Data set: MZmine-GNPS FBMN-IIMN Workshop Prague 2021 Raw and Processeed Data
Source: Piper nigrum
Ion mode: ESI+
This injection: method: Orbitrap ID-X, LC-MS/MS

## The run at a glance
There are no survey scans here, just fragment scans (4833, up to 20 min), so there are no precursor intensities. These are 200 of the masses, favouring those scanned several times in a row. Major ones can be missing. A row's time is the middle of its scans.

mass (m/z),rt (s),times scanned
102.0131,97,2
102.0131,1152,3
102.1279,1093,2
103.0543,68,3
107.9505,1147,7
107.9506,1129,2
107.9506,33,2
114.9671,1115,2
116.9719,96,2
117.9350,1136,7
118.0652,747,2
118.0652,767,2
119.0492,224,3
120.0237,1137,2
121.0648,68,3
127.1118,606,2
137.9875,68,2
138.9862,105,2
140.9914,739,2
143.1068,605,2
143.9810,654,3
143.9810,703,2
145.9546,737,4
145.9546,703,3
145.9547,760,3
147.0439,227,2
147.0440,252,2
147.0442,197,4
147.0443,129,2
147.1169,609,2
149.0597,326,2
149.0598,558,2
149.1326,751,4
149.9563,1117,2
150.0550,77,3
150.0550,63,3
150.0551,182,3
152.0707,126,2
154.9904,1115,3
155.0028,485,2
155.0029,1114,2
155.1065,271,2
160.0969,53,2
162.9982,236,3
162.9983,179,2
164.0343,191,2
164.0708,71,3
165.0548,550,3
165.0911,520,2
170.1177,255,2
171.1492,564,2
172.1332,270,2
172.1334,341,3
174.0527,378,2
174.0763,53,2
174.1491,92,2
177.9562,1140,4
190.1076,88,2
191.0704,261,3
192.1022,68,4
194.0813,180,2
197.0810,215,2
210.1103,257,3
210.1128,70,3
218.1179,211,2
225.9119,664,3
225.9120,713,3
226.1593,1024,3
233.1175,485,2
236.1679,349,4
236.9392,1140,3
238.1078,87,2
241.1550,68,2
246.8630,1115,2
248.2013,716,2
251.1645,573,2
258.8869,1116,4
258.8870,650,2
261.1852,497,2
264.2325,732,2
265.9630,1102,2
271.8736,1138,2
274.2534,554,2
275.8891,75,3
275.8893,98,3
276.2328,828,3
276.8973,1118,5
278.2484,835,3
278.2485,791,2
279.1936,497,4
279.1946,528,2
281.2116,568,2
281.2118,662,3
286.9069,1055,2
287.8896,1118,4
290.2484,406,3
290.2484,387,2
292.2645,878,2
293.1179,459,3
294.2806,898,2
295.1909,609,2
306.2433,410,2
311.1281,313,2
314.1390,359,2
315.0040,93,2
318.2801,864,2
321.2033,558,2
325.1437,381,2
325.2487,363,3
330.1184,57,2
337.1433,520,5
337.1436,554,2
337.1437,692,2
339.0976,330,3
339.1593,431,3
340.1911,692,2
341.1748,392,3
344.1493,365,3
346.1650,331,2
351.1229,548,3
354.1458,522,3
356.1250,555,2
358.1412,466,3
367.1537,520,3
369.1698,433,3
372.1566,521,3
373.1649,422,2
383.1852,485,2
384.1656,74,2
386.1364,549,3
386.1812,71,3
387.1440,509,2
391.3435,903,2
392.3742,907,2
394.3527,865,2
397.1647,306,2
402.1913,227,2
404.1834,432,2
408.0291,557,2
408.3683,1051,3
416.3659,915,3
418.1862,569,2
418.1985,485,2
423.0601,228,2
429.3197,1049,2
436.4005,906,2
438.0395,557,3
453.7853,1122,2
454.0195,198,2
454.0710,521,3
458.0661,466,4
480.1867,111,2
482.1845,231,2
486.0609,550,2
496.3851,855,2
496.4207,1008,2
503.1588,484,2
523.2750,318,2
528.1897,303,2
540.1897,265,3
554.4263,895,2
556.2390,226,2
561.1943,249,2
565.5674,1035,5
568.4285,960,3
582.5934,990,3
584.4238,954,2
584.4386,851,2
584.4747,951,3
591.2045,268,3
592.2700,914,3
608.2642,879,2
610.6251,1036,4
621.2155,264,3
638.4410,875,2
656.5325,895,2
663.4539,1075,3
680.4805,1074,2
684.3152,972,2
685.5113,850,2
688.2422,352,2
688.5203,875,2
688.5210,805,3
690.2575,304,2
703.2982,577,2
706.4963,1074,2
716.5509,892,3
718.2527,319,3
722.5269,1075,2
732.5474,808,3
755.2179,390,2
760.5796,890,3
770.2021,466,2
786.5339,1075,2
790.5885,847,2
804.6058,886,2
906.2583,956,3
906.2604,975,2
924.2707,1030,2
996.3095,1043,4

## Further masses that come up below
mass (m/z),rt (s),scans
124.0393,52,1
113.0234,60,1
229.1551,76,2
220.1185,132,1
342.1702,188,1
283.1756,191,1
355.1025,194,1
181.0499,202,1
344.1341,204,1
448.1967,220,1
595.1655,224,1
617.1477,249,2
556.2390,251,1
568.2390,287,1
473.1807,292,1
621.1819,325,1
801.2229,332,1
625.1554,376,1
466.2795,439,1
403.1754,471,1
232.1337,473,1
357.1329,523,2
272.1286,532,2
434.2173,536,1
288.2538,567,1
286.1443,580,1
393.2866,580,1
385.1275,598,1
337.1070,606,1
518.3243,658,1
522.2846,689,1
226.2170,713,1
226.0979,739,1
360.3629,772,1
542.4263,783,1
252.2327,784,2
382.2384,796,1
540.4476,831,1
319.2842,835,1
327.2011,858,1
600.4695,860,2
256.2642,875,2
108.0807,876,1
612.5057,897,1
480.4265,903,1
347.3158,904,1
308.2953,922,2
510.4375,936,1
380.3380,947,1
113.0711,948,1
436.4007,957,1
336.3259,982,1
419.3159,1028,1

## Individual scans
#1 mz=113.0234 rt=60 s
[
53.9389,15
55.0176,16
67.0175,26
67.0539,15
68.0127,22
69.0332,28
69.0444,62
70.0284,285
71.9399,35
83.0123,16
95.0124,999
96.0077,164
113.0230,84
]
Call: [M+H]+ of C5H4O3; a weak lead is 2-Furoic acid, O=C(O)c1ccco1 or something close to it. Estimated probability 0.50. Likely class: Furans.
Ranked candidates for C5H4O3 [M+H]+:
- 2-Furoic acid, O=C(O)c1ccco1 (40%)
- 3-Furoic acid, O=C(O)c1ccoc1 (3%)
- none of these (57%)
Peaks:
- 95.0124 C5H3O2+ loss of H2O
- 113.0230 C5H5O3+ (precursor)

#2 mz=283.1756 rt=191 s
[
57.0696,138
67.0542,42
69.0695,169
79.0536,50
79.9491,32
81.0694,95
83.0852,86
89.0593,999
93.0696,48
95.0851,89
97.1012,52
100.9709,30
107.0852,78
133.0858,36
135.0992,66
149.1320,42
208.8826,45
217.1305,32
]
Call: [M+H]+ of C12H26O7, probably Hexaethylene glycol, OCCOCCOCCOCCOCCOCCO. Estimated probability 0.89.
Ranked candidates for C12H26O7 [M+H]+:
- Hexaethylene glycol, OCCOCCOCCOCCOCCOCCO (89%)
- none of these (11%)
Peaks:
- 57.0696 C4H9+
- 67.0542 C5H7+
- 69.0695 C5H9+
- 79.0536 C6H7+
- 81.0694 C6H9+
- 83.0852 C6H11+
- 89.0593 C4H9O2+ (piece *CCOCCO)
- 93.0696 C7H9+
- 95.0851 C7H11+
- 97.1012 C7H13+
- 107.0852 C8H11+
- 149.1320 C11H17+

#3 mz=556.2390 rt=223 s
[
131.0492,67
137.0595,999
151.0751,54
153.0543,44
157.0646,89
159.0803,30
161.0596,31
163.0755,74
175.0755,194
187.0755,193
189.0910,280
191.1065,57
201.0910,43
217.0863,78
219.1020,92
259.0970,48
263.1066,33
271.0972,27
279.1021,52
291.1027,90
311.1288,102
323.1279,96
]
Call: Level 3: C26H34O12 | [M+NH4]+ | C1(O)C(CO)OC(Oc2ccc(C3OCC(C(O)c4ccc(O)c(OC)c4)C3CO)cc2OC)C(O)C1O or isomer Could also be olivil 4-O-glucopyranoside (COc1cc(CC2(O)COC(c3ccc(OC4OC(CO)C(O)C(O)C4O)c(OC)c3)C2CO)ccc1O).
Peaks:
- 131.0492 C9H7O+
- 137.0595 C8H9O2+
- 153.0543 C8H9O3+
- 157.0646 C11H9O+
- 161.0596 C10H9O2+
- 163.0755 C10H11O2+
- 175.0755 C11H11O2+
- 187.0755 C12H11O2+
- 189.0910 C12H13O2+
- 217.0863 C13H13O3+
- 263.1066 C18H15O2+

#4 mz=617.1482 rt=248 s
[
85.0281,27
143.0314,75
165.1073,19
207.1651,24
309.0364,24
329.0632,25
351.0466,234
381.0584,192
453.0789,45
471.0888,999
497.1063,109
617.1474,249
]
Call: [M+Na]+ of C27H30O15; a weak lead is Orientin 2''-O-rhamnoside, CC1OC(OC2C(c3c(O)cc(O)c4c(=O)cc(-c5ccc(O)c(O)c5)oc34)OC(CO)C(O)C2O)C(O)C(O)C1O or something close to it. Estimated probability 0.52.
Peaks:
- 143.0314 C4H8NaO4+
- 351.0466 C17H12NaO7+
- 453.0789 C21H18NaO10+ loss of C6H12O5
- 471.0888 C21H20NaO11+ loss of C6H10O4
- 497.1063 C25H21O11+
- 617.1474 C27H30NaO15+ (precursor)

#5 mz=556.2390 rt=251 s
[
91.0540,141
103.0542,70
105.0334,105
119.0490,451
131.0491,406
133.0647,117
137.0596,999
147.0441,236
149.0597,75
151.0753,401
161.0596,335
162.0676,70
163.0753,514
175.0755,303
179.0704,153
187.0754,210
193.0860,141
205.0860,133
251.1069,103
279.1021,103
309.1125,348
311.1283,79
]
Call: [M+NH4]+ of C26H34O12; a weak lead is COc1cc(C(OC2OC(CO)C(O)C(O)C2O)C(CO)Oc2ccc(C=CCO)cc2OC)ccc1O or something close to it. Estimated probability 0.53.
Peaks:
- 91.0540 C7H7+
- 103.0542 C8H7+
- 105.0334 C7H5O+
- 119.0490 C8H7O+
- 131.0491 C9H7O+
- 133.0647 C9H9O+
- 137.0596 C8H9O2+
- 147.0441 C9H7O2+
- 149.0597 C9H9O2+
- 151.0753 C9H11O2+
- 161.0596 C10H9O2+
- 163.0753 C10H11O2+
- 175.0755 C11H11O2+
- 179.0704 C10H11O3+
- 187.0754 C12H11O2+
- 193.0860 C11H13O3+
- 205.0860 C12H13O3+
- 251.1069 C17H15O2+

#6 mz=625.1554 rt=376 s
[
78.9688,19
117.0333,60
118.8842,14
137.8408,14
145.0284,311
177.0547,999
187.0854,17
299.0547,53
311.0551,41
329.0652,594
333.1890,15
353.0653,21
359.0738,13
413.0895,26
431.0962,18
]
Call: [M+H]+ of C31H28O14; a weak lead is COc1cc(C=CC(=O)OC2C(c3c(O)cc4oc(-c5ccc(O)c(O)c5)cc(=O)c4c3O)OC(CO)C(O)C2O)ccc1O or something close to it. Estimated probability 0.53.
Ranked candidates for C31H28O14 [M+H]+:
- COc1cc(C=CC(=O)OC2C(c3c(O)cc4oc(-c5ccc(O)c(O)c5)cc(=O)c4c3O)OC(CO)C(O)C2O)ccc1O (22%)
- 2''-O-Feruloylorientin, COc1cc(C=CC(=O)OC2C(c3c(O)cc(O)c4c(=O)cc(-c5ccc(O)c(O)c5)oc34)OC(CO)C(O)C2O)ccc1O (4%)
- COc1cc(C=CC(=O)OCC2OC(c3c(O)cc4oc(-c5ccc(O)c(O)c5)cc(=O)c4c3O)C(O)C(O)C2O)ccc1O (4%)
- none of these (70%)
Peaks:
- 117.0333 C8H5O+
- 145.0284 C9H5O2+
- 177.0547 C10H9O3+
- 299.0547 C16H11O6+
- 311.0551 C17H11O6+
- 329.0652 C17H13O7+

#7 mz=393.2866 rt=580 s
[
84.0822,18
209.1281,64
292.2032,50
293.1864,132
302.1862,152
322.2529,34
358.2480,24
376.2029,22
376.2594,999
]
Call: [M+NH4]+ of C21H33N3O3; best candidate, uncertain: CC(C)(C)C(=O)Nc1cc(NC(=O)C(C)(C)C)cc(NC(=O)C(C)(C)C)c1. Estimated probability 0.65.
Ranked candidates for C21H33N3O3 [M+NH4]+:
- CC(C)(C)C(=O)Nc1cc(NC(=O)C(C)(C)C)cc(NC(=O)C(C)(C)C)c1 (65%)
- N-[3,5-bis(2-methylbutanoylamino)phenyl]-2-methylbutanamide, CCC(C)C(=O)Nc1cc(NC(=O)C(C)CC)cc(NC(=O)C(C)CC)c1 (5%)
- none of these (30%)
Peaks:
- 209.1281 C11H17N2O2+ loss of C10H20N2O
- 293.1864 C16H25N2O3+ loss of C5H12N2
- 302.1862 C19H26O3+•
- 376.2594 C21H34N3O3+ loss of NH3

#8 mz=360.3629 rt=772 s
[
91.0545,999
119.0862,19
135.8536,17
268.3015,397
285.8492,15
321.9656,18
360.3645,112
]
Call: Cetalkonium, CCCCCCCCCCCCCCCC[N+](C)(C)Cc1ccccc1 or a close isomer (C25H46N, [M]+). A better scan would help confirm this. Estimated probability 0.90.
Peaks:
- 91.0545 C7H7+
- 360.3645 C25H46N+ (precursor)

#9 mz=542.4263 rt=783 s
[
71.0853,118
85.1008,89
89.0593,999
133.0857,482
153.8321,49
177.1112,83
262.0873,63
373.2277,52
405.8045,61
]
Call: [M+NH4]+ of C27H56O9; a weak lead is CCCCCCCCCCCOCCOCCOCCOCCOCCOCCOCCOCCO or something close to it. Estimated probability 0.58.
Peaks:
- 71.0853 C5H11+
- 85.1008 C6H13+
- 89.0593 C4H9O2+
- 133.0857 C6H13O3+
- 177.1112 C8H17O4+

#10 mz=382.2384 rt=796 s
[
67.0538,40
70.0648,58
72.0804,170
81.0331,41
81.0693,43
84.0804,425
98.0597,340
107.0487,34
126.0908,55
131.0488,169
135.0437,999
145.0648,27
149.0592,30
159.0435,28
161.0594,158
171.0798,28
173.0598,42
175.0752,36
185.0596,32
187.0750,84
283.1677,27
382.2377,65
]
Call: [M+H]+ of C24H31NO3; a weak lead is O=C(C=CC=CCCCCCCC=Cc1ccc2c(c1)OCO2)N1CCCC1 or something close to it. Estimated probability 0.52.
Ranked candidates for C24H31NO3 [M+H]+:
- O=C(C=CC=CCCCCCCC=Cc1ccc2c(c1)OCO2)N1CCCC1 (19%)
- CC(C)CNC(=O)C=CC=CC=CCCCCC=Cc1ccc2c(c1)OCO2 (in silico) (4%)
- none of these (77%)
Peaks:
- 67.0538 C5H7+
- 70.0648 C4H8N+
- 72.0804 C4H10N+
- 81.0331 C5H5O+
- 81.0693 C6H9+
- 84.0804 C5H10N+
- 98.0597 C5H8NO+
- 126.0908 C7H12NO+
- 131.0488 C9H7O+
- 135.0437 C8H7O2+
- 161.0594 C10H9O2+
- 173.0598 C11H9O2+
- 187.0750 C12H11O2+ loss of C12H21NO
- 382.2377 C24H32NO3+ (precursor)

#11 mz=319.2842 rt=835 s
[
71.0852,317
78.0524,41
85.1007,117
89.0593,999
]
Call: Likely Triethylene Glycol Monododecyl Ether, CCCCCCCCCCCCOCCOCCOCCO or a close isomer (C18H38O4, [M+H]+). Estimated probability 0.71. Likely class: Organooxygen compounds.
Peaks:
- 71.0852 C5H11+
- 85.1007 C6H13+

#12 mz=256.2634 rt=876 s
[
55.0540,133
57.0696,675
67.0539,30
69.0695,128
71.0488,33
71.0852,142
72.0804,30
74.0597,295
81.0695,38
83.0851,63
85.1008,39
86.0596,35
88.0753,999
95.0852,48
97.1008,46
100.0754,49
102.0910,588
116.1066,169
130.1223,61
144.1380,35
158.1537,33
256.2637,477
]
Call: Palmitamide, C16H33NO, [M+H]+, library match (level 2). SMILES CCCCCCCCCCCCCCCC(N)=O In shorthand, FA 16:0 amide. The spectrum does not place double bonds or branches.
Peaks:
- 55.0540 C4H7+
- 57.0696 C4H9+ loss of C12H25NO
- 67.0539 C5H7+
- 69.0695 C5H9+ loss of C11H25NO
- 71.0488 C4H7O+ loss of C12H27N
- 71.0852 C5H11+ loss of C11H23NO
- 74.0597 C3H8NO+ loss of C13H26
- 81.0695 C6H9+
- 83.0851 C6H11+ loss of C10H23NO
- 85.1008 C6H13+ loss of C10H21NO
- 86.0596 C4H8NO+ loss of C12H26
- 88.0753 C4H10NO+ loss of C12H24
- 95.0852 C7H11+
- 97.1008 C7H13+ loss of C9H21NO
- 100.0754 C5H10NO+ loss of C11H24
- 102.0910 C5H12NO+ loss of C11H22
- 116.1066 C6H14NO+ loss of C10H20
- 130.1223 C7H16NO+ loss of C9H18
- 256.2637 C16H34NO+ (precursor)

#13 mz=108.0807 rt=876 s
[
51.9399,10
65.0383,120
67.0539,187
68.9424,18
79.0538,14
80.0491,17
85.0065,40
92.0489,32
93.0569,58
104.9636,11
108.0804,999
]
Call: 2,6-Dimethylpyridine, C7H9N, [M+H]+, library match (level 2). SMILES Cc1cccc(C)n1 The isomer 3,5-Dimethylpyridine (Cc1cncc(C)c1) fits about as well.
Peaks:
- 65.0383 C5H5+ loss of C2H5N
- 67.0539 C5H7+ loss of C2H3N
- 79.0538 C6H7+ loss of CH3N
- 80.0491 C5H6N+ loss of C2H4
- 92.0489 C6H6N+ loss of CH4
- 93.0569 C6H7N+•
- 108.0804 C7H10N+ (precursor)

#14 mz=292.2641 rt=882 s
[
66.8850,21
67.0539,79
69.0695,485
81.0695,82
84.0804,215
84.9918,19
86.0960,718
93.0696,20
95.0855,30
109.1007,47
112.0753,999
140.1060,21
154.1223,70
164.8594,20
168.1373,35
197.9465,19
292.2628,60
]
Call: Likely the lipid FA 14:2 amide of piperidine (C19H33NO, [M+H]+). Estimated probability 0.78.
Peaks:
- 67.0539 C5H7+
- 69.0695 C5H9+
- 81.0695 C6H9+
- 84.0804 C5H10N+
- 86.0960 C5H12N+
- 109.1007 C8H13+ loss of C11H21NO
- 112.0753 C6H10NO+ loss of C13H24
- 154.1223 C9H16NO+ loss of C10H18
- 292.2628 C19H34NO+ (precursor)

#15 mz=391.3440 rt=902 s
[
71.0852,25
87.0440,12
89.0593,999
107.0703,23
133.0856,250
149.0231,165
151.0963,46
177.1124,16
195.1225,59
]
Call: Likely 2-[2-[2-(2-tetradecoxyethoxy)ethoxy]ethoxy]ethanol, CCCCCCCCCCCCCCOCCOCCOCCOCCO or a close isomer (C22H46O5, [M+H]+). Estimated probability 0.71.
Peaks:
- 151.0963 C6H15O4+
- 195.1225 C8H19O5+ loss of C14H28

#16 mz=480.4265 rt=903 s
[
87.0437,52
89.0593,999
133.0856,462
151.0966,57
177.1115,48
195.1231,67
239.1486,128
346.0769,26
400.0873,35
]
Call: [M+NH4]+ of C26H54O6; a weak lead is 2-[2-[2-[2-(2-hexadecoxyethoxy)ethoxy]ethoxy]ethoxy]ethanol, CCCCCCCCCCCCCCCCOCCOCCOCCOCCOCCO or something close to it. Estimated probability 0.54.
Peaks:
- 87.0437 C4H7O2+
- 151.0966 C6H15O4+
- 195.1231 C8H19O5+
- 239.1486 C10H23O6+

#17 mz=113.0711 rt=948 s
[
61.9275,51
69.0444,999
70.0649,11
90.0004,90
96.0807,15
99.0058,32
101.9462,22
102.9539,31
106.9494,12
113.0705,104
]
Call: [M+H]+ of C5H8N2O; a weak lead is OCCn1ccnc1 or something close to it. Estimated probability 0.51. Likely class: Azoles.
Ranked candidates for C5H8N2O [M+H]+:
- OCCn1ccnc1 (36%)
- none of these (64%)
Peaks:
- 69.0444 C3H5N2+ loss of C2H4O
- 113.0705 C5H9N2O+ (precursor)

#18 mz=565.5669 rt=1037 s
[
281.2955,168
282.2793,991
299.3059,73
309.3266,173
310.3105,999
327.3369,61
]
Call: Likely N-[2-(hexadecanoylamino)ethyl]octadecanamide, CCCCCCCCCCCCCCCCCC(=O)NCCNC(=O)CCCCCCCCCCCCCCC or a close isomer (C36H72N2O2, [M+H]+). Estimated probability 0.73.
Peaks:
- 281.2955 C18H37N2+
- 282.2793 C18H36NO+
- 299.3059 C18H39N2O+
- 309.3266 C20H41N2+
- 310.3105 C20H40NO+
- 327.3369 C20H43N2O+

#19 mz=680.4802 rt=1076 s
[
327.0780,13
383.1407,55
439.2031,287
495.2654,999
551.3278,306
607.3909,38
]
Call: [M+NH4]+ of C42H63O4P; a weak lead is Tris(2,4-di-tert-butylphenyl)phosphate, CC(C)(C)c1ccc(OP(=O)(Oc2ccc(C(C)(C)C)cc2C(C)(C)C)Oc2ccc(C(C)(C)C)cc2C(C)(C)C)c(C(C)(C)C)c1 or something close to it. Estimated probability 0.61.
Ranked candidates for C42H63O4P [M+NH4]+:
- Tris(2,4-di-tert-butylphenyl)phosphate, CC(C)(C)c1ccc(OP(=O)(Oc2ccc(C(C)(C)C)cc2C(C)(C)C)Oc2ccc(C(C)(C)C)cc2C(C)(C)C)c(C(C)(C)C)c1 (46%)
- tris(3,5-ditert-butylphenyl) phosphate, CC(C)(C)c1cc(OP(=O)(Oc2cc(C(C)(C)C)cc(C(C)(C)C)c2)Oc2cc(C(C)(C)C)cc(C(C)(C)C)c2)cc(C(C)(C)C)c1 (3%)
- none of these (51%)
Peaks:
- 383.1407 C22H24O4P+
- 439.2031 C26H32O4P+
- 495.2654 C30H40O4P+ loss of C12H27N
- 551.3278 C34H48O4P+ loss of C8H19N

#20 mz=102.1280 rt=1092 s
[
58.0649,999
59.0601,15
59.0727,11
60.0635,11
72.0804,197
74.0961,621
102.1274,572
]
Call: [M+H]+ of C6H15N, probably Triethylamine, CCN(CC)CC. Estimated probability 0.81.
Ranked candidates for C6H15N [M+H]+:
- Triethylamine, CCN(CC)CC (81%)
- none of these (19%)
Peaks:
- 58.0649 C3H8N+ loss of C3H8
- 72.0804 C4H10N+ loss of C2H6
- 74.0961 C4H12N+ loss of C2H4
- 102.1274 C6H16N+ (precursor)

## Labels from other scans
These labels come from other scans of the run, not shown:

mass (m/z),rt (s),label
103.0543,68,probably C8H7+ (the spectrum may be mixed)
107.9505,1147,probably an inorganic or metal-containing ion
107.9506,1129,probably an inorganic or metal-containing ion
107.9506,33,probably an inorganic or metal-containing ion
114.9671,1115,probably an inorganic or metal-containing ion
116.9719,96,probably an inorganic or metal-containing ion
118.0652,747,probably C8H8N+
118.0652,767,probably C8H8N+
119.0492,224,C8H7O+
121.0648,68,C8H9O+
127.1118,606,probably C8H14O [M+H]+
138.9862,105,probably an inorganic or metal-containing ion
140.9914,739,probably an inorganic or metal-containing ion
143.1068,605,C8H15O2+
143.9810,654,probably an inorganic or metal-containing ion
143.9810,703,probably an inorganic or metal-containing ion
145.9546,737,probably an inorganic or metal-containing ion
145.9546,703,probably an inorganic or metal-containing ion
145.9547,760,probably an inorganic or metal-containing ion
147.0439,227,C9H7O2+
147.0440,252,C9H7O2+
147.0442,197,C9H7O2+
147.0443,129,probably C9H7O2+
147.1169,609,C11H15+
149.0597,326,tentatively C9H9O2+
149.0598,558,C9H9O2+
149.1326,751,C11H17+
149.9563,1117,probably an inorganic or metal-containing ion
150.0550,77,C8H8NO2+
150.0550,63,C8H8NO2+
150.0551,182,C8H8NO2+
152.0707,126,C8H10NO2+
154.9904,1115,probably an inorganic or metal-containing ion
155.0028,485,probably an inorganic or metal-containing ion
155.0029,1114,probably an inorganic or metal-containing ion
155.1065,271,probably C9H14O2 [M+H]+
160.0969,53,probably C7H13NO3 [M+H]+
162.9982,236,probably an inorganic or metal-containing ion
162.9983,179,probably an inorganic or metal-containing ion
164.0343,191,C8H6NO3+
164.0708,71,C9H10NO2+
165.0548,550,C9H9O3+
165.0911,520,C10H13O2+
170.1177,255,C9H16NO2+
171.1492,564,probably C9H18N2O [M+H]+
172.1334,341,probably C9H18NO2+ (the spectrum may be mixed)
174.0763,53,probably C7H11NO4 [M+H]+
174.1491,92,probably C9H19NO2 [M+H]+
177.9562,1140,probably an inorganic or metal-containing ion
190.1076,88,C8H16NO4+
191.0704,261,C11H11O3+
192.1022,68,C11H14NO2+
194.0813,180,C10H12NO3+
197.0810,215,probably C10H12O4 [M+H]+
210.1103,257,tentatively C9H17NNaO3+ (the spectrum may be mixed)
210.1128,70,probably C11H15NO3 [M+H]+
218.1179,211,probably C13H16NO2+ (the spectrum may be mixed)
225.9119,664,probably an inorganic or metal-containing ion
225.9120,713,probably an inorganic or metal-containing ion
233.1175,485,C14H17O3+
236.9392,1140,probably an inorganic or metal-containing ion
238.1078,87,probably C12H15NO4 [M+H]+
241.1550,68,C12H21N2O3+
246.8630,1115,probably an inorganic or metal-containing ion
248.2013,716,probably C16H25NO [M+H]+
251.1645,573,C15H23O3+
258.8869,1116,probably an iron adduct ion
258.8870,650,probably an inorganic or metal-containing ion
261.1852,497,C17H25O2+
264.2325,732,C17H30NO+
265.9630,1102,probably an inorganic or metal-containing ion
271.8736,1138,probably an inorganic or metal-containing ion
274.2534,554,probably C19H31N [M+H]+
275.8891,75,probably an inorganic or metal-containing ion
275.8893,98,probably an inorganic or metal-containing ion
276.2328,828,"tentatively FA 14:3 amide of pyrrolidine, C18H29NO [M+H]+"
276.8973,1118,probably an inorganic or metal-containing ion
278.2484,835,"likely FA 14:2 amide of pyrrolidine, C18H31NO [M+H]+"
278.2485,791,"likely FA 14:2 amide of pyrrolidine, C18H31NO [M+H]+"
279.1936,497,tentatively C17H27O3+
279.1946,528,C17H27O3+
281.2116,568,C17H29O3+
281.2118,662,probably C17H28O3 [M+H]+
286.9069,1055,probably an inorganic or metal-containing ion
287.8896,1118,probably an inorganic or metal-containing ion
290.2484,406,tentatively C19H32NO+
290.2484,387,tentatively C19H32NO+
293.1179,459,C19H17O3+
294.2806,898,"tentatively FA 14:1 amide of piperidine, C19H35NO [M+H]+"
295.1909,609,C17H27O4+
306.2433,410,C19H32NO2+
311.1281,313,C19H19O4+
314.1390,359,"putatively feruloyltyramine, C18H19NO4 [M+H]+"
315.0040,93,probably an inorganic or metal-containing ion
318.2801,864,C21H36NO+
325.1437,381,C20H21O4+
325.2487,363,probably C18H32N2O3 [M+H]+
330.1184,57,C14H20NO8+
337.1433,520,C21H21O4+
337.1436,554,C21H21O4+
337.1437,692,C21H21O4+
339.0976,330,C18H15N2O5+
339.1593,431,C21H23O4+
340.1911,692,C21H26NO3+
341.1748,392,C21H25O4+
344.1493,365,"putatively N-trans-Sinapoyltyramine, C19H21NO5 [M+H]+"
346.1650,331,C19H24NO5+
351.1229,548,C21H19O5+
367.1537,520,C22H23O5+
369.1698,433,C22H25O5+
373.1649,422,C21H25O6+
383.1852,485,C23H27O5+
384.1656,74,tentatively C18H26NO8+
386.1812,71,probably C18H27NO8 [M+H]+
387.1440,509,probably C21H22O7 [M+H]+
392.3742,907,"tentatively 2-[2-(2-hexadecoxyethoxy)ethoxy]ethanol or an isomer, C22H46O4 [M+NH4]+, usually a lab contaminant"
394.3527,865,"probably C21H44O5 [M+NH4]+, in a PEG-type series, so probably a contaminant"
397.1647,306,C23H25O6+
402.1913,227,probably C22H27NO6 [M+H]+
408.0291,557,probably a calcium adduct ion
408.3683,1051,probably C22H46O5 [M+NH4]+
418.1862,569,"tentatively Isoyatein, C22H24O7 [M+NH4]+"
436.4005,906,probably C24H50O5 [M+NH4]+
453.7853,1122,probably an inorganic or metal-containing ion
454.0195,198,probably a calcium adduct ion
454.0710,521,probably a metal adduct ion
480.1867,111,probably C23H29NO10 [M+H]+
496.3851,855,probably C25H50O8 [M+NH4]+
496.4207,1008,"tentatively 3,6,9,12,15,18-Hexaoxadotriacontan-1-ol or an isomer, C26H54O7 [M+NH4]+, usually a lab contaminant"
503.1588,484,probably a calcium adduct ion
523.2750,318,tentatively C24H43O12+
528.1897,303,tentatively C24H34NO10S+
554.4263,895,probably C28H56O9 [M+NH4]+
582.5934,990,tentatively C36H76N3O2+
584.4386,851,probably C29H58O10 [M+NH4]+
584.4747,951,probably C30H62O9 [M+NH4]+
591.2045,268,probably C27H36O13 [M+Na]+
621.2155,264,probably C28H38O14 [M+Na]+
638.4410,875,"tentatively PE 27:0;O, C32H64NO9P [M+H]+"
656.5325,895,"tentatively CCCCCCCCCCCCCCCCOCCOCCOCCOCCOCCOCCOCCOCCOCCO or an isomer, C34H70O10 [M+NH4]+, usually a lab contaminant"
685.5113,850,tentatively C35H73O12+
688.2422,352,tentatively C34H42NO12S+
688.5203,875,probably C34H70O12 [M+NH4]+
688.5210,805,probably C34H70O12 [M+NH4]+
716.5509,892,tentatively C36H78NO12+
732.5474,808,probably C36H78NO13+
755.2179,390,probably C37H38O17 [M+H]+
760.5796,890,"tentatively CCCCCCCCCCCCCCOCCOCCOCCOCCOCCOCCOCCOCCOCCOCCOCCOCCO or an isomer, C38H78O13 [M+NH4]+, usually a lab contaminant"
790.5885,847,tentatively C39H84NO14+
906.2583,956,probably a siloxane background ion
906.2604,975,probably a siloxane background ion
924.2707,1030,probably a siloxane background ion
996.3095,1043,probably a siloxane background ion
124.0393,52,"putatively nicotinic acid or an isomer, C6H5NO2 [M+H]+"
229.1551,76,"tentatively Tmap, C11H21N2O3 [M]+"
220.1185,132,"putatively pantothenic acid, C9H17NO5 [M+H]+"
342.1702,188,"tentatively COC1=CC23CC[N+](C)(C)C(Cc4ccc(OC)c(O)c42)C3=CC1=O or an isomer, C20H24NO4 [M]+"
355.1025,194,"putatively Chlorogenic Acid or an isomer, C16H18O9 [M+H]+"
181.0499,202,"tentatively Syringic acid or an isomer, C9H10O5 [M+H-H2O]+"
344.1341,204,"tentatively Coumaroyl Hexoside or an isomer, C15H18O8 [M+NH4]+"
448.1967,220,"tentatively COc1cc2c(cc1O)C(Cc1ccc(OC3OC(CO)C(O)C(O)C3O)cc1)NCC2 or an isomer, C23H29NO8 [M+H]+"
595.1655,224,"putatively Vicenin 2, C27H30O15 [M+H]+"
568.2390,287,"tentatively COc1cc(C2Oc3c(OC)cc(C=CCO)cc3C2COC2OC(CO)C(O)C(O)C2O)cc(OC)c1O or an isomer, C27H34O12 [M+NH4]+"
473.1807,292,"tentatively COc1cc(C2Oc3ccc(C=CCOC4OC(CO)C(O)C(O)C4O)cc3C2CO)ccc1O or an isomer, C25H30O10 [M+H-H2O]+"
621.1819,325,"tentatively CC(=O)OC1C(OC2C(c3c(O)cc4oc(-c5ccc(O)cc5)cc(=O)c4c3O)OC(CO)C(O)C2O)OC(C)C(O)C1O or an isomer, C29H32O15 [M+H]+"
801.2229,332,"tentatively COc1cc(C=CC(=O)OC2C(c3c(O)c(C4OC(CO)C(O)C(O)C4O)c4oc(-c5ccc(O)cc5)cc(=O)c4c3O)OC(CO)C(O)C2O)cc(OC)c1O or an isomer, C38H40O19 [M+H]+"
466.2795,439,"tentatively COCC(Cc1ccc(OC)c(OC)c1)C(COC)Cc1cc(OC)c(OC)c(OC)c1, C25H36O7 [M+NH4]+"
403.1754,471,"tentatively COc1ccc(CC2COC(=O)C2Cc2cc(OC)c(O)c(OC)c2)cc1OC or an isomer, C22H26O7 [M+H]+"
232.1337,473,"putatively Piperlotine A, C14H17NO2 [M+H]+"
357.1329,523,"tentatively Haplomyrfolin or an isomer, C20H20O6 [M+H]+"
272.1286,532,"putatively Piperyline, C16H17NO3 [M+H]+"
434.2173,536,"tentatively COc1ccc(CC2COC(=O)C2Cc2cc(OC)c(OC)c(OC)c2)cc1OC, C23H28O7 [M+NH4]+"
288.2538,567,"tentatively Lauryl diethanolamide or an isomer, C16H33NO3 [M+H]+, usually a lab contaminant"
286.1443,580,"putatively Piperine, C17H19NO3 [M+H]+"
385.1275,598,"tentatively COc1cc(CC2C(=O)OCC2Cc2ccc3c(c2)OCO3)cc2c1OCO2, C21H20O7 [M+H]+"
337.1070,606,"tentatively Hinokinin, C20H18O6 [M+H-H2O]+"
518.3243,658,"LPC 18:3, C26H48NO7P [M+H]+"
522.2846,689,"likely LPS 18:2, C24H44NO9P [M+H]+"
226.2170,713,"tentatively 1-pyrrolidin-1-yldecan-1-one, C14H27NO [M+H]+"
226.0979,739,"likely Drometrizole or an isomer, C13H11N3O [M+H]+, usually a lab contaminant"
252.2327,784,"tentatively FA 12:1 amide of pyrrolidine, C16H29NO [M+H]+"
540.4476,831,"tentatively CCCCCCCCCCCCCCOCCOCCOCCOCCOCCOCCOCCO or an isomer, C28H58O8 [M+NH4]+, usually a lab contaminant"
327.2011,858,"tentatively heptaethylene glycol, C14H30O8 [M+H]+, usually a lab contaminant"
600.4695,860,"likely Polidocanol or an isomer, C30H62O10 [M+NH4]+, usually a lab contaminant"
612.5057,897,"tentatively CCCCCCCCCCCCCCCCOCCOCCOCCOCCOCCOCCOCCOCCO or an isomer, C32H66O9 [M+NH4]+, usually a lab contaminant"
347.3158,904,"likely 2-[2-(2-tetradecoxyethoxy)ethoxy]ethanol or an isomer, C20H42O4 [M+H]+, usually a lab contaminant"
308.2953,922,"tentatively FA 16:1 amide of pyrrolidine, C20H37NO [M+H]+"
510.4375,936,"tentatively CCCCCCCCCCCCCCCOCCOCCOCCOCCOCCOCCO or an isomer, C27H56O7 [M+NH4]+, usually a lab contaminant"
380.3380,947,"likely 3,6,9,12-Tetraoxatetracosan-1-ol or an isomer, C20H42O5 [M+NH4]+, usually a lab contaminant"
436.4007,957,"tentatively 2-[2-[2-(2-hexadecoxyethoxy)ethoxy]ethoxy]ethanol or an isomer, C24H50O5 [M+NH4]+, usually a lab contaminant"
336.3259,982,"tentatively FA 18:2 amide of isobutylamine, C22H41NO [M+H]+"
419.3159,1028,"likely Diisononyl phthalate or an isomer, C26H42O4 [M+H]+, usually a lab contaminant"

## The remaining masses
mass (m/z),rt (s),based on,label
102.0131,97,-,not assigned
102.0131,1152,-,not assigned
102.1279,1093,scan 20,"likely Triethylamine, C6H15N [M+H]+, usually a lab contaminant"
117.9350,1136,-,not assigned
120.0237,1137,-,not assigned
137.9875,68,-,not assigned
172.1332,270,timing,probably [M+NH4]+ of the molecule that gives 155.1065 (C9H14O2)
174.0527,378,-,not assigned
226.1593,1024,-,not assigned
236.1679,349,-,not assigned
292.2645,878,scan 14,"likely FA 14:2 amide of piperidine, C19H33NO [M+H]+"
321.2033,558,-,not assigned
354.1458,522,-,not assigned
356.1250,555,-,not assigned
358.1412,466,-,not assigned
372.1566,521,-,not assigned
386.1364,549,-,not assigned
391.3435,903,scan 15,"likely 2-[2-[2-(2-tetradecoxyethoxy)ethoxy]ethoxy]ethanol or an isomer, C22H46O5 [M+H]+, usually a lab contaminant"
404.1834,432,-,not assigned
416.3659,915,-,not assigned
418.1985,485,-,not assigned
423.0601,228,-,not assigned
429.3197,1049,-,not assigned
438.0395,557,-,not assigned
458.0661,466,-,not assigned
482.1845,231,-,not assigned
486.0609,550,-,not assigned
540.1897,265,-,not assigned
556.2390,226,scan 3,"tentatively COc1cc(C(O)C2COC(c3ccc(OC4OC(CO)C(O)C(O)C4O)c(OC)c3)C2CO)ccc1O or an isomer, C26H34O12 [M+NH4]+"
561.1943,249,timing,probably [M+Na]+ of the molecule that gives 556.2390 (C26H34O12)
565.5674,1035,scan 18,"likely N-[2-(hexadecanoylamino)ethyl]octadecanamide or an isomer, C36H72N2O2 [M+H]+, usually a lab contaminant"
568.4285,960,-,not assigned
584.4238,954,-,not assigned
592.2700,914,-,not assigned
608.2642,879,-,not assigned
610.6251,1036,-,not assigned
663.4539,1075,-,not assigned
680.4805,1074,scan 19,"tentatively Tris(2,4-di-tert-butylphenyl)phosphate or an isomer, C42H63O4P [M+NH4]+, usually a lab contaminant"
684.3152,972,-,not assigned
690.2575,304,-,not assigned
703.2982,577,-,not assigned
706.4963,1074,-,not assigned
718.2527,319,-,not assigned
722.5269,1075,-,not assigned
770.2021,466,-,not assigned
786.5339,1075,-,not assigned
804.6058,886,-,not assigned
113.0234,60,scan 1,"tentatively 2-Furoic acid or an isomer, C5H4O3 [M+H]+"
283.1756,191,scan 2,"likely Hexaethylene glycol, C12H26O7 [M+H]+, usually a lab contaminant"
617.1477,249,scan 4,"tentatively Orientin 2''-O-rhamnoside or an isomer, C27H30O15 [M+Na]+"
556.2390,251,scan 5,"tentatively COc1cc(C(OC2OC(CO)C(O)C(O)C2O)C(CO)Oc2ccc(C=CCO)cc2OC)ccc1O or an isomer, C26H34O12 [M+NH4]+"
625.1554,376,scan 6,"tentatively COc1cc(C=CC(=O)OC2C(c3c(O)cc4oc(-c5ccc(O)c(O)c5)cc(=O)c4c3O)OC(CO)C(O)C2O)ccc1O or an isomer, C31H28O14 [M+H]+"
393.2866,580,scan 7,"tentatively CC(C)(C)C(=O)Nc1cc(NC(=O)C(C)(C)C)cc(NC(=O)C(C)(C)C)c1, C21H33N3O3 [M+NH4]+, usually a lab contaminant"
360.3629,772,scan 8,"likely Cetalkonium or an isomer, C25H46N [M]+, usually a lab contaminant"
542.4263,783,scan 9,"tentatively CCCCCCCCCCCOCCOCCOCCOCCOCCOCCOCCOCCO or an isomer, C27H56O9 [M+NH4]+, usually a lab contaminant"
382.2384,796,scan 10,"tentatively O=C(C=CC=CCCCCCCC=Cc1ccc2c(c1)OCO2)N1CCCC1 or an isomer, C24H31NO3 [M+H]+"
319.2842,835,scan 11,"likely Triethylene Glycol Monododecyl Ether or an isomer, C18H38O4 [M+H]+, usually a lab contaminant"
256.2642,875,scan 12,"putatively Palmitamide or an isomer, C16H33NO [M+H]+, usually a lab contaminant"
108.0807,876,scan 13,"putatively 2,6-Dimethylpyridine or an isomer, C7H9N [M+H]+, usually a lab contaminant"
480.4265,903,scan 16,"tentatively 2-[2-[2-[2-(2-hexadecoxyethoxy)ethoxy]ethoxy]ethoxy]ethanol or an isomer, C26H54O6 [M+NH4]+, usually a lab contaminant"
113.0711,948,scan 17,"tentatively OCCn1ccnc1 or an isomer, C5H8N2O [M+H]+"

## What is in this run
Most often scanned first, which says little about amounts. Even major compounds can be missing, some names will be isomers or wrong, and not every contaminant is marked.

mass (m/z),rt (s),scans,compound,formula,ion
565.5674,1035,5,"likely N-[2-(hexadecanoylamino)ethyl]octadecanamide or an isomer, usually a lab contaminant",C36H72N2O2,[M+H]+
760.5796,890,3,"tentatively CCCCCCCCCCCCCCOCCOCCOCCOCCOCCOCCOCCOCCOCCOCCOCCOCCO or an isomer, usually a lab contaminant",C38H78O13,[M+NH4]+
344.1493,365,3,putatively N-trans-Sinapoyltyramine,C19H21NO5,[M+H]+
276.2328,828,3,tentatively FA 14:3 amide of pyrrolidine,C18H29NO,[M+H]+
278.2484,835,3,likely FA 14:2 amide of pyrrolidine,C18H31NO,[M+H]+
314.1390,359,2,putatively feruloyltyramine,C18H19NO4,[M+H]+
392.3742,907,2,"tentatively 2-[2-(2-hexadecoxyethoxy)ethoxy]ethanol or an isomer, usually a lab contaminant",C22H46O4,[M+NH4]+
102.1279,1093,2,"likely Triethylamine, usually a lab contaminant",C6H15N,[M+H]+
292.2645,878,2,likely FA 14:2 amide of piperidine,C19H33NO,[M+H]+
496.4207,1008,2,"tentatively 3,6,9,12,15,18-Hexaoxadotriacontan-1-ol or an isomer, usually a lab contaminant",C26H54O7,[M+NH4]+
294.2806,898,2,tentatively FA 14:1 amide of piperidine,C19H35NO,[M+H]+
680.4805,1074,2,"tentatively Tris(2,4-di-tert-butylphenyl)phosphate or an isomer, usually a lab contaminant",C42H63O4P,[M+NH4]+
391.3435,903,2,"likely 2-[2-[2-(2-tetradecoxyethoxy)ethoxy]ethoxy]ethanol or an isomer, usually a lab contaminant",C22H46O5,[M+H]+
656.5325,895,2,"tentatively CCCCCCCCCCCCCCCCOCCOCCOCCOCCOCCOCCOCCOCCOCCO or an isomer, usually a lab contaminant",C34H70O10,[M+NH4]+
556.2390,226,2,tentatively COc1cc(C(O)C2COC(c3ccc(OC4OC(CO)C(O)C(O)C4O)c(OC)c3)C2CO)ccc1O or an isomer,C26H34O12,[M+NH4]+
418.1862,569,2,tentatively Isoyatein,C22H24O7,[M+NH4]+
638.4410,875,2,tentatively PE 27:0;O,C32H64NO9P,[M+H]+
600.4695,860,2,"likely Polidocanol or an isomer, usually a lab contaminant",C30H62O10,[M+NH4]+
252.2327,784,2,tentatively FA 12:1 amide of pyrrolidine,C16H29NO,[M+H]+
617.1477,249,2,tentatively Orientin 2''-O-rhamnoside or an isomer,C27H30O15,[M+Na]+
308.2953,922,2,tentatively FA 16:1 amide of pyrrolidine,C20H37NO,[M+H]+
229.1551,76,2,tentatively Tmap,C11H21N2O3,[M]+
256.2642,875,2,"putatively Palmitamide or an isomer, usually a lab contaminant",C16H33NO,[M+H]+
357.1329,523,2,tentatively Haplomyrfolin or an isomer,C20H20O6,[M+H]+
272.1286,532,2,putatively Piperyline,C16H17NO3,[M+H]+
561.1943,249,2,tentatively COc1cc(C(OC2OC(CO)C(O)C(O)C2O)C(CO)Oc2ccc(C=CCO)cc2OC)ccc1O or an isomer,C26H34O12,probably [M+Na]+
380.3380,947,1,"likely 3,6,9,12-Tetraoxatetracosan-1-ol or an isomer, usually a lab contaminant",C20H42O5,[M+NH4]+
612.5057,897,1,"tentatively CCCCCCCCCCCCCCCCOCCOCCOCCOCCOCCOCCOCCOCCO or an isomer, usually a lab contaminant",C32H66O9,[M+NH4]+
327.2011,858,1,"tentatively heptaethylene glycol, usually a lab contaminant",C14H30O8,[M+H]+
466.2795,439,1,tentatively COCC(Cc1ccc(OC)c(OC)c1)C(COC)Cc1cc(OC)c(OC)c(OC)c1,C25H36O7,[M+NH4]+
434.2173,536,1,tentatively COc1ccc(CC2COC(=O)C2Cc2cc(OC)c(OC)c(OC)c2)cc1OC,C23H28O7,[M+NH4]+
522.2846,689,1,likely LPS 18:2,C24H44NO9P,[M+H]+
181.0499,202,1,tentatively Syringic acid or an isomer,C9H10O5,[M+H-H2O]+
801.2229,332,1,tentatively COc1cc(C=CC(=O)OC2C(c3c(O)c(C4OC(CO)C(O)C(O)C4O)c4oc(-c5ccc(O)cc5)cc(=O)c4c3O)OC(CO)C(O)C2O)cc(OC)c1O or an isomer,C38H40O19,[M+H]+
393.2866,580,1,"tentatively CC(C)(C)C(=O)Nc1cc(NC(=O)C(C)(C)C)cc(NC(=O)C(C)(C)C)c1, usually a lab contaminant",C21H33N3O3,[M+NH4]+
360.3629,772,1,"likely Cetalkonium or an isomer, usually a lab contaminant",C25H46N,[M]+
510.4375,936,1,"tentatively CCCCCCCCCCCCCCCOCCOCCOCCOCCOCCOCCO or an isomer, usually a lab contaminant",C27H56O7,[M+NH4]+
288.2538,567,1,"tentatively Lauryl diethanolamide or an isomer, usually a lab contaminant",C16H33NO3,[M+H]+
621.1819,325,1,tentatively CC(=O)OC1C(OC2C(c3c(O)cc4oc(-c5ccc(O)cc5)cc(=O)c4c3O)OC(CO)C(O)C2O)OC(C)C(O)C1O or an isomer,C29H32O15,[M+H]+
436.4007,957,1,"tentatively 2-[2-[2-(2-hexadecoxyethoxy)ethoxy]ethoxy]ethanol or an isomer, usually a lab contaminant",C24H50O5,[M+NH4]+
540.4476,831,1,"tentatively CCCCCCCCCCCCCCOCCOCCOCCOCCOCCOCCOCCO or an isomer, usually a lab contaminant",C28H58O8,[M+NH4]+
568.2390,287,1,tentatively COc1cc(C2Oc3c(OC)cc(C=CCO)cc3C2COC2OC(CO)C(O)C(O)C2O)cc(OC)c1O or an isomer,C27H34O12,[M+NH4]+
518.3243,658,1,LPC 18:3,C26H48NO7P,[M+H]+
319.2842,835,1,"likely Triethylene Glycol Monododecyl Ether or an isomer, usually a lab contaminant",C18H38O4,[M+H]+
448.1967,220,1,tentatively COc1cc2c(cc1O)C(Cc1ccc(OC3OC(CO)C(O)C(O)C3O)cc1)NCC2 or an isomer,C23H29NO8,[M+H]+
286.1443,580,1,putatively Piperine,C17H19NO3,[M+H]+
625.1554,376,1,tentatively COc1cc(C=CC(=O)OC2C(c3c(O)cc4oc(-c5ccc(O)c(O)c5)cc(=O)c4c3O)OC(CO)C(O)C2O)ccc1O or an isomer,C31H28O14,[M+H]+
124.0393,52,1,putatively nicotinic acid or an isomer,C6H5NO2,[M+H]+
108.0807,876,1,"putatively 2,6-Dimethylpyridine or an isomer, usually a lab contaminant",C7H9N,[M+H]+
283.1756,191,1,"likely Hexaethylene glycol, usually a lab contaminant",C12H26O7,[M+H]+
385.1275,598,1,tentatively COc1cc(CC2C(=O)OCC2Cc2ccc3c(c2)OCO3)cc2c1OCO2,C21H20O7,[M+H]+
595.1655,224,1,putatively Vicenin 2,C27H30O15,[M+H]+
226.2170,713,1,tentatively 1-pyrrolidin-1-yldecan-1-one,C14H27NO,[M+H]+
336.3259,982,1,tentatively FA 18:2 amide of isobutylamine,C22H41NO,[M+H]+
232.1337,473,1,putatively Piperlotine A,C14H17NO2,[M+H]+
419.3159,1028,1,"likely Diisononyl phthalate or an isomer, usually a lab contaminant",C26H42O4,[M+H]+
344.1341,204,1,tentatively Coumaroyl Hexoside or an isomer,C15H18O8,[M+NH4]+
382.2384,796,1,tentatively O=C(C=CC=CCCCCCCC=Cc1ccc2c(c1)OCO2)N1CCCC1 or an isomer,C24H31NO3,[M+H]+
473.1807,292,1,tentatively COc1cc(C2Oc3ccc(C=CCOC4OC(CO)C(O)C(O)C4O)cc3C2CO)ccc1O or an isomer,C25H30O10,[M+H-H2O]+
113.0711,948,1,tentatively OCCn1ccnc1 or an isomer,C5H8N2O,[M+H]+
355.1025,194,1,putatively Chlorogenic Acid or an isomer,C16H18O9,[M+H]+
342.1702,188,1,tentatively COC1=CC23CC[N+](C)(C)C(Cc4ccc(OC)c(O)c42)C3=CC1=O or an isomer,C20H24NO4,[M]+
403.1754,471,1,tentatively COc1ccc(CC2COC(=O)C2Cc2cc(OC)c(O)c(OC)c2)cc1OC or an isomer,C22H26O7,[M+H]+
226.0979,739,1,"likely Drometrizole or an isomer, usually a lab contaminant",C13H11N3O,[M+H]+
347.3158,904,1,"likely 2-[2-(2-tetradecoxyethoxy)ethoxy]ethanol or an isomer, usually a lab contaminant",C20H42O4,[M+H]+
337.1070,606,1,tentatively Hinokinin,C20H18O6,[M+H-H2O]+
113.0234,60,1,tentatively 2-Furoic acid or an isomer,C5H4O3,[M+H]+
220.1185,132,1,putatively pantothenic acid,C9H17NO5,[M+H]+
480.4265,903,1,"tentatively 2-[2-[2-[2-(2-hexadecoxyethoxy)ethoxy]ethoxy]ethoxy]ethanol or an isomer, usually a lab contaminant",C26H54O6,[M+NH4]+
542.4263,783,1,"tentatively CCCCCCCCCCCOCCOCCOCCOCCOCCOCCOCCOCCO or an isomer, usually a lab contaminant",C27H56O9,[M+NH4]+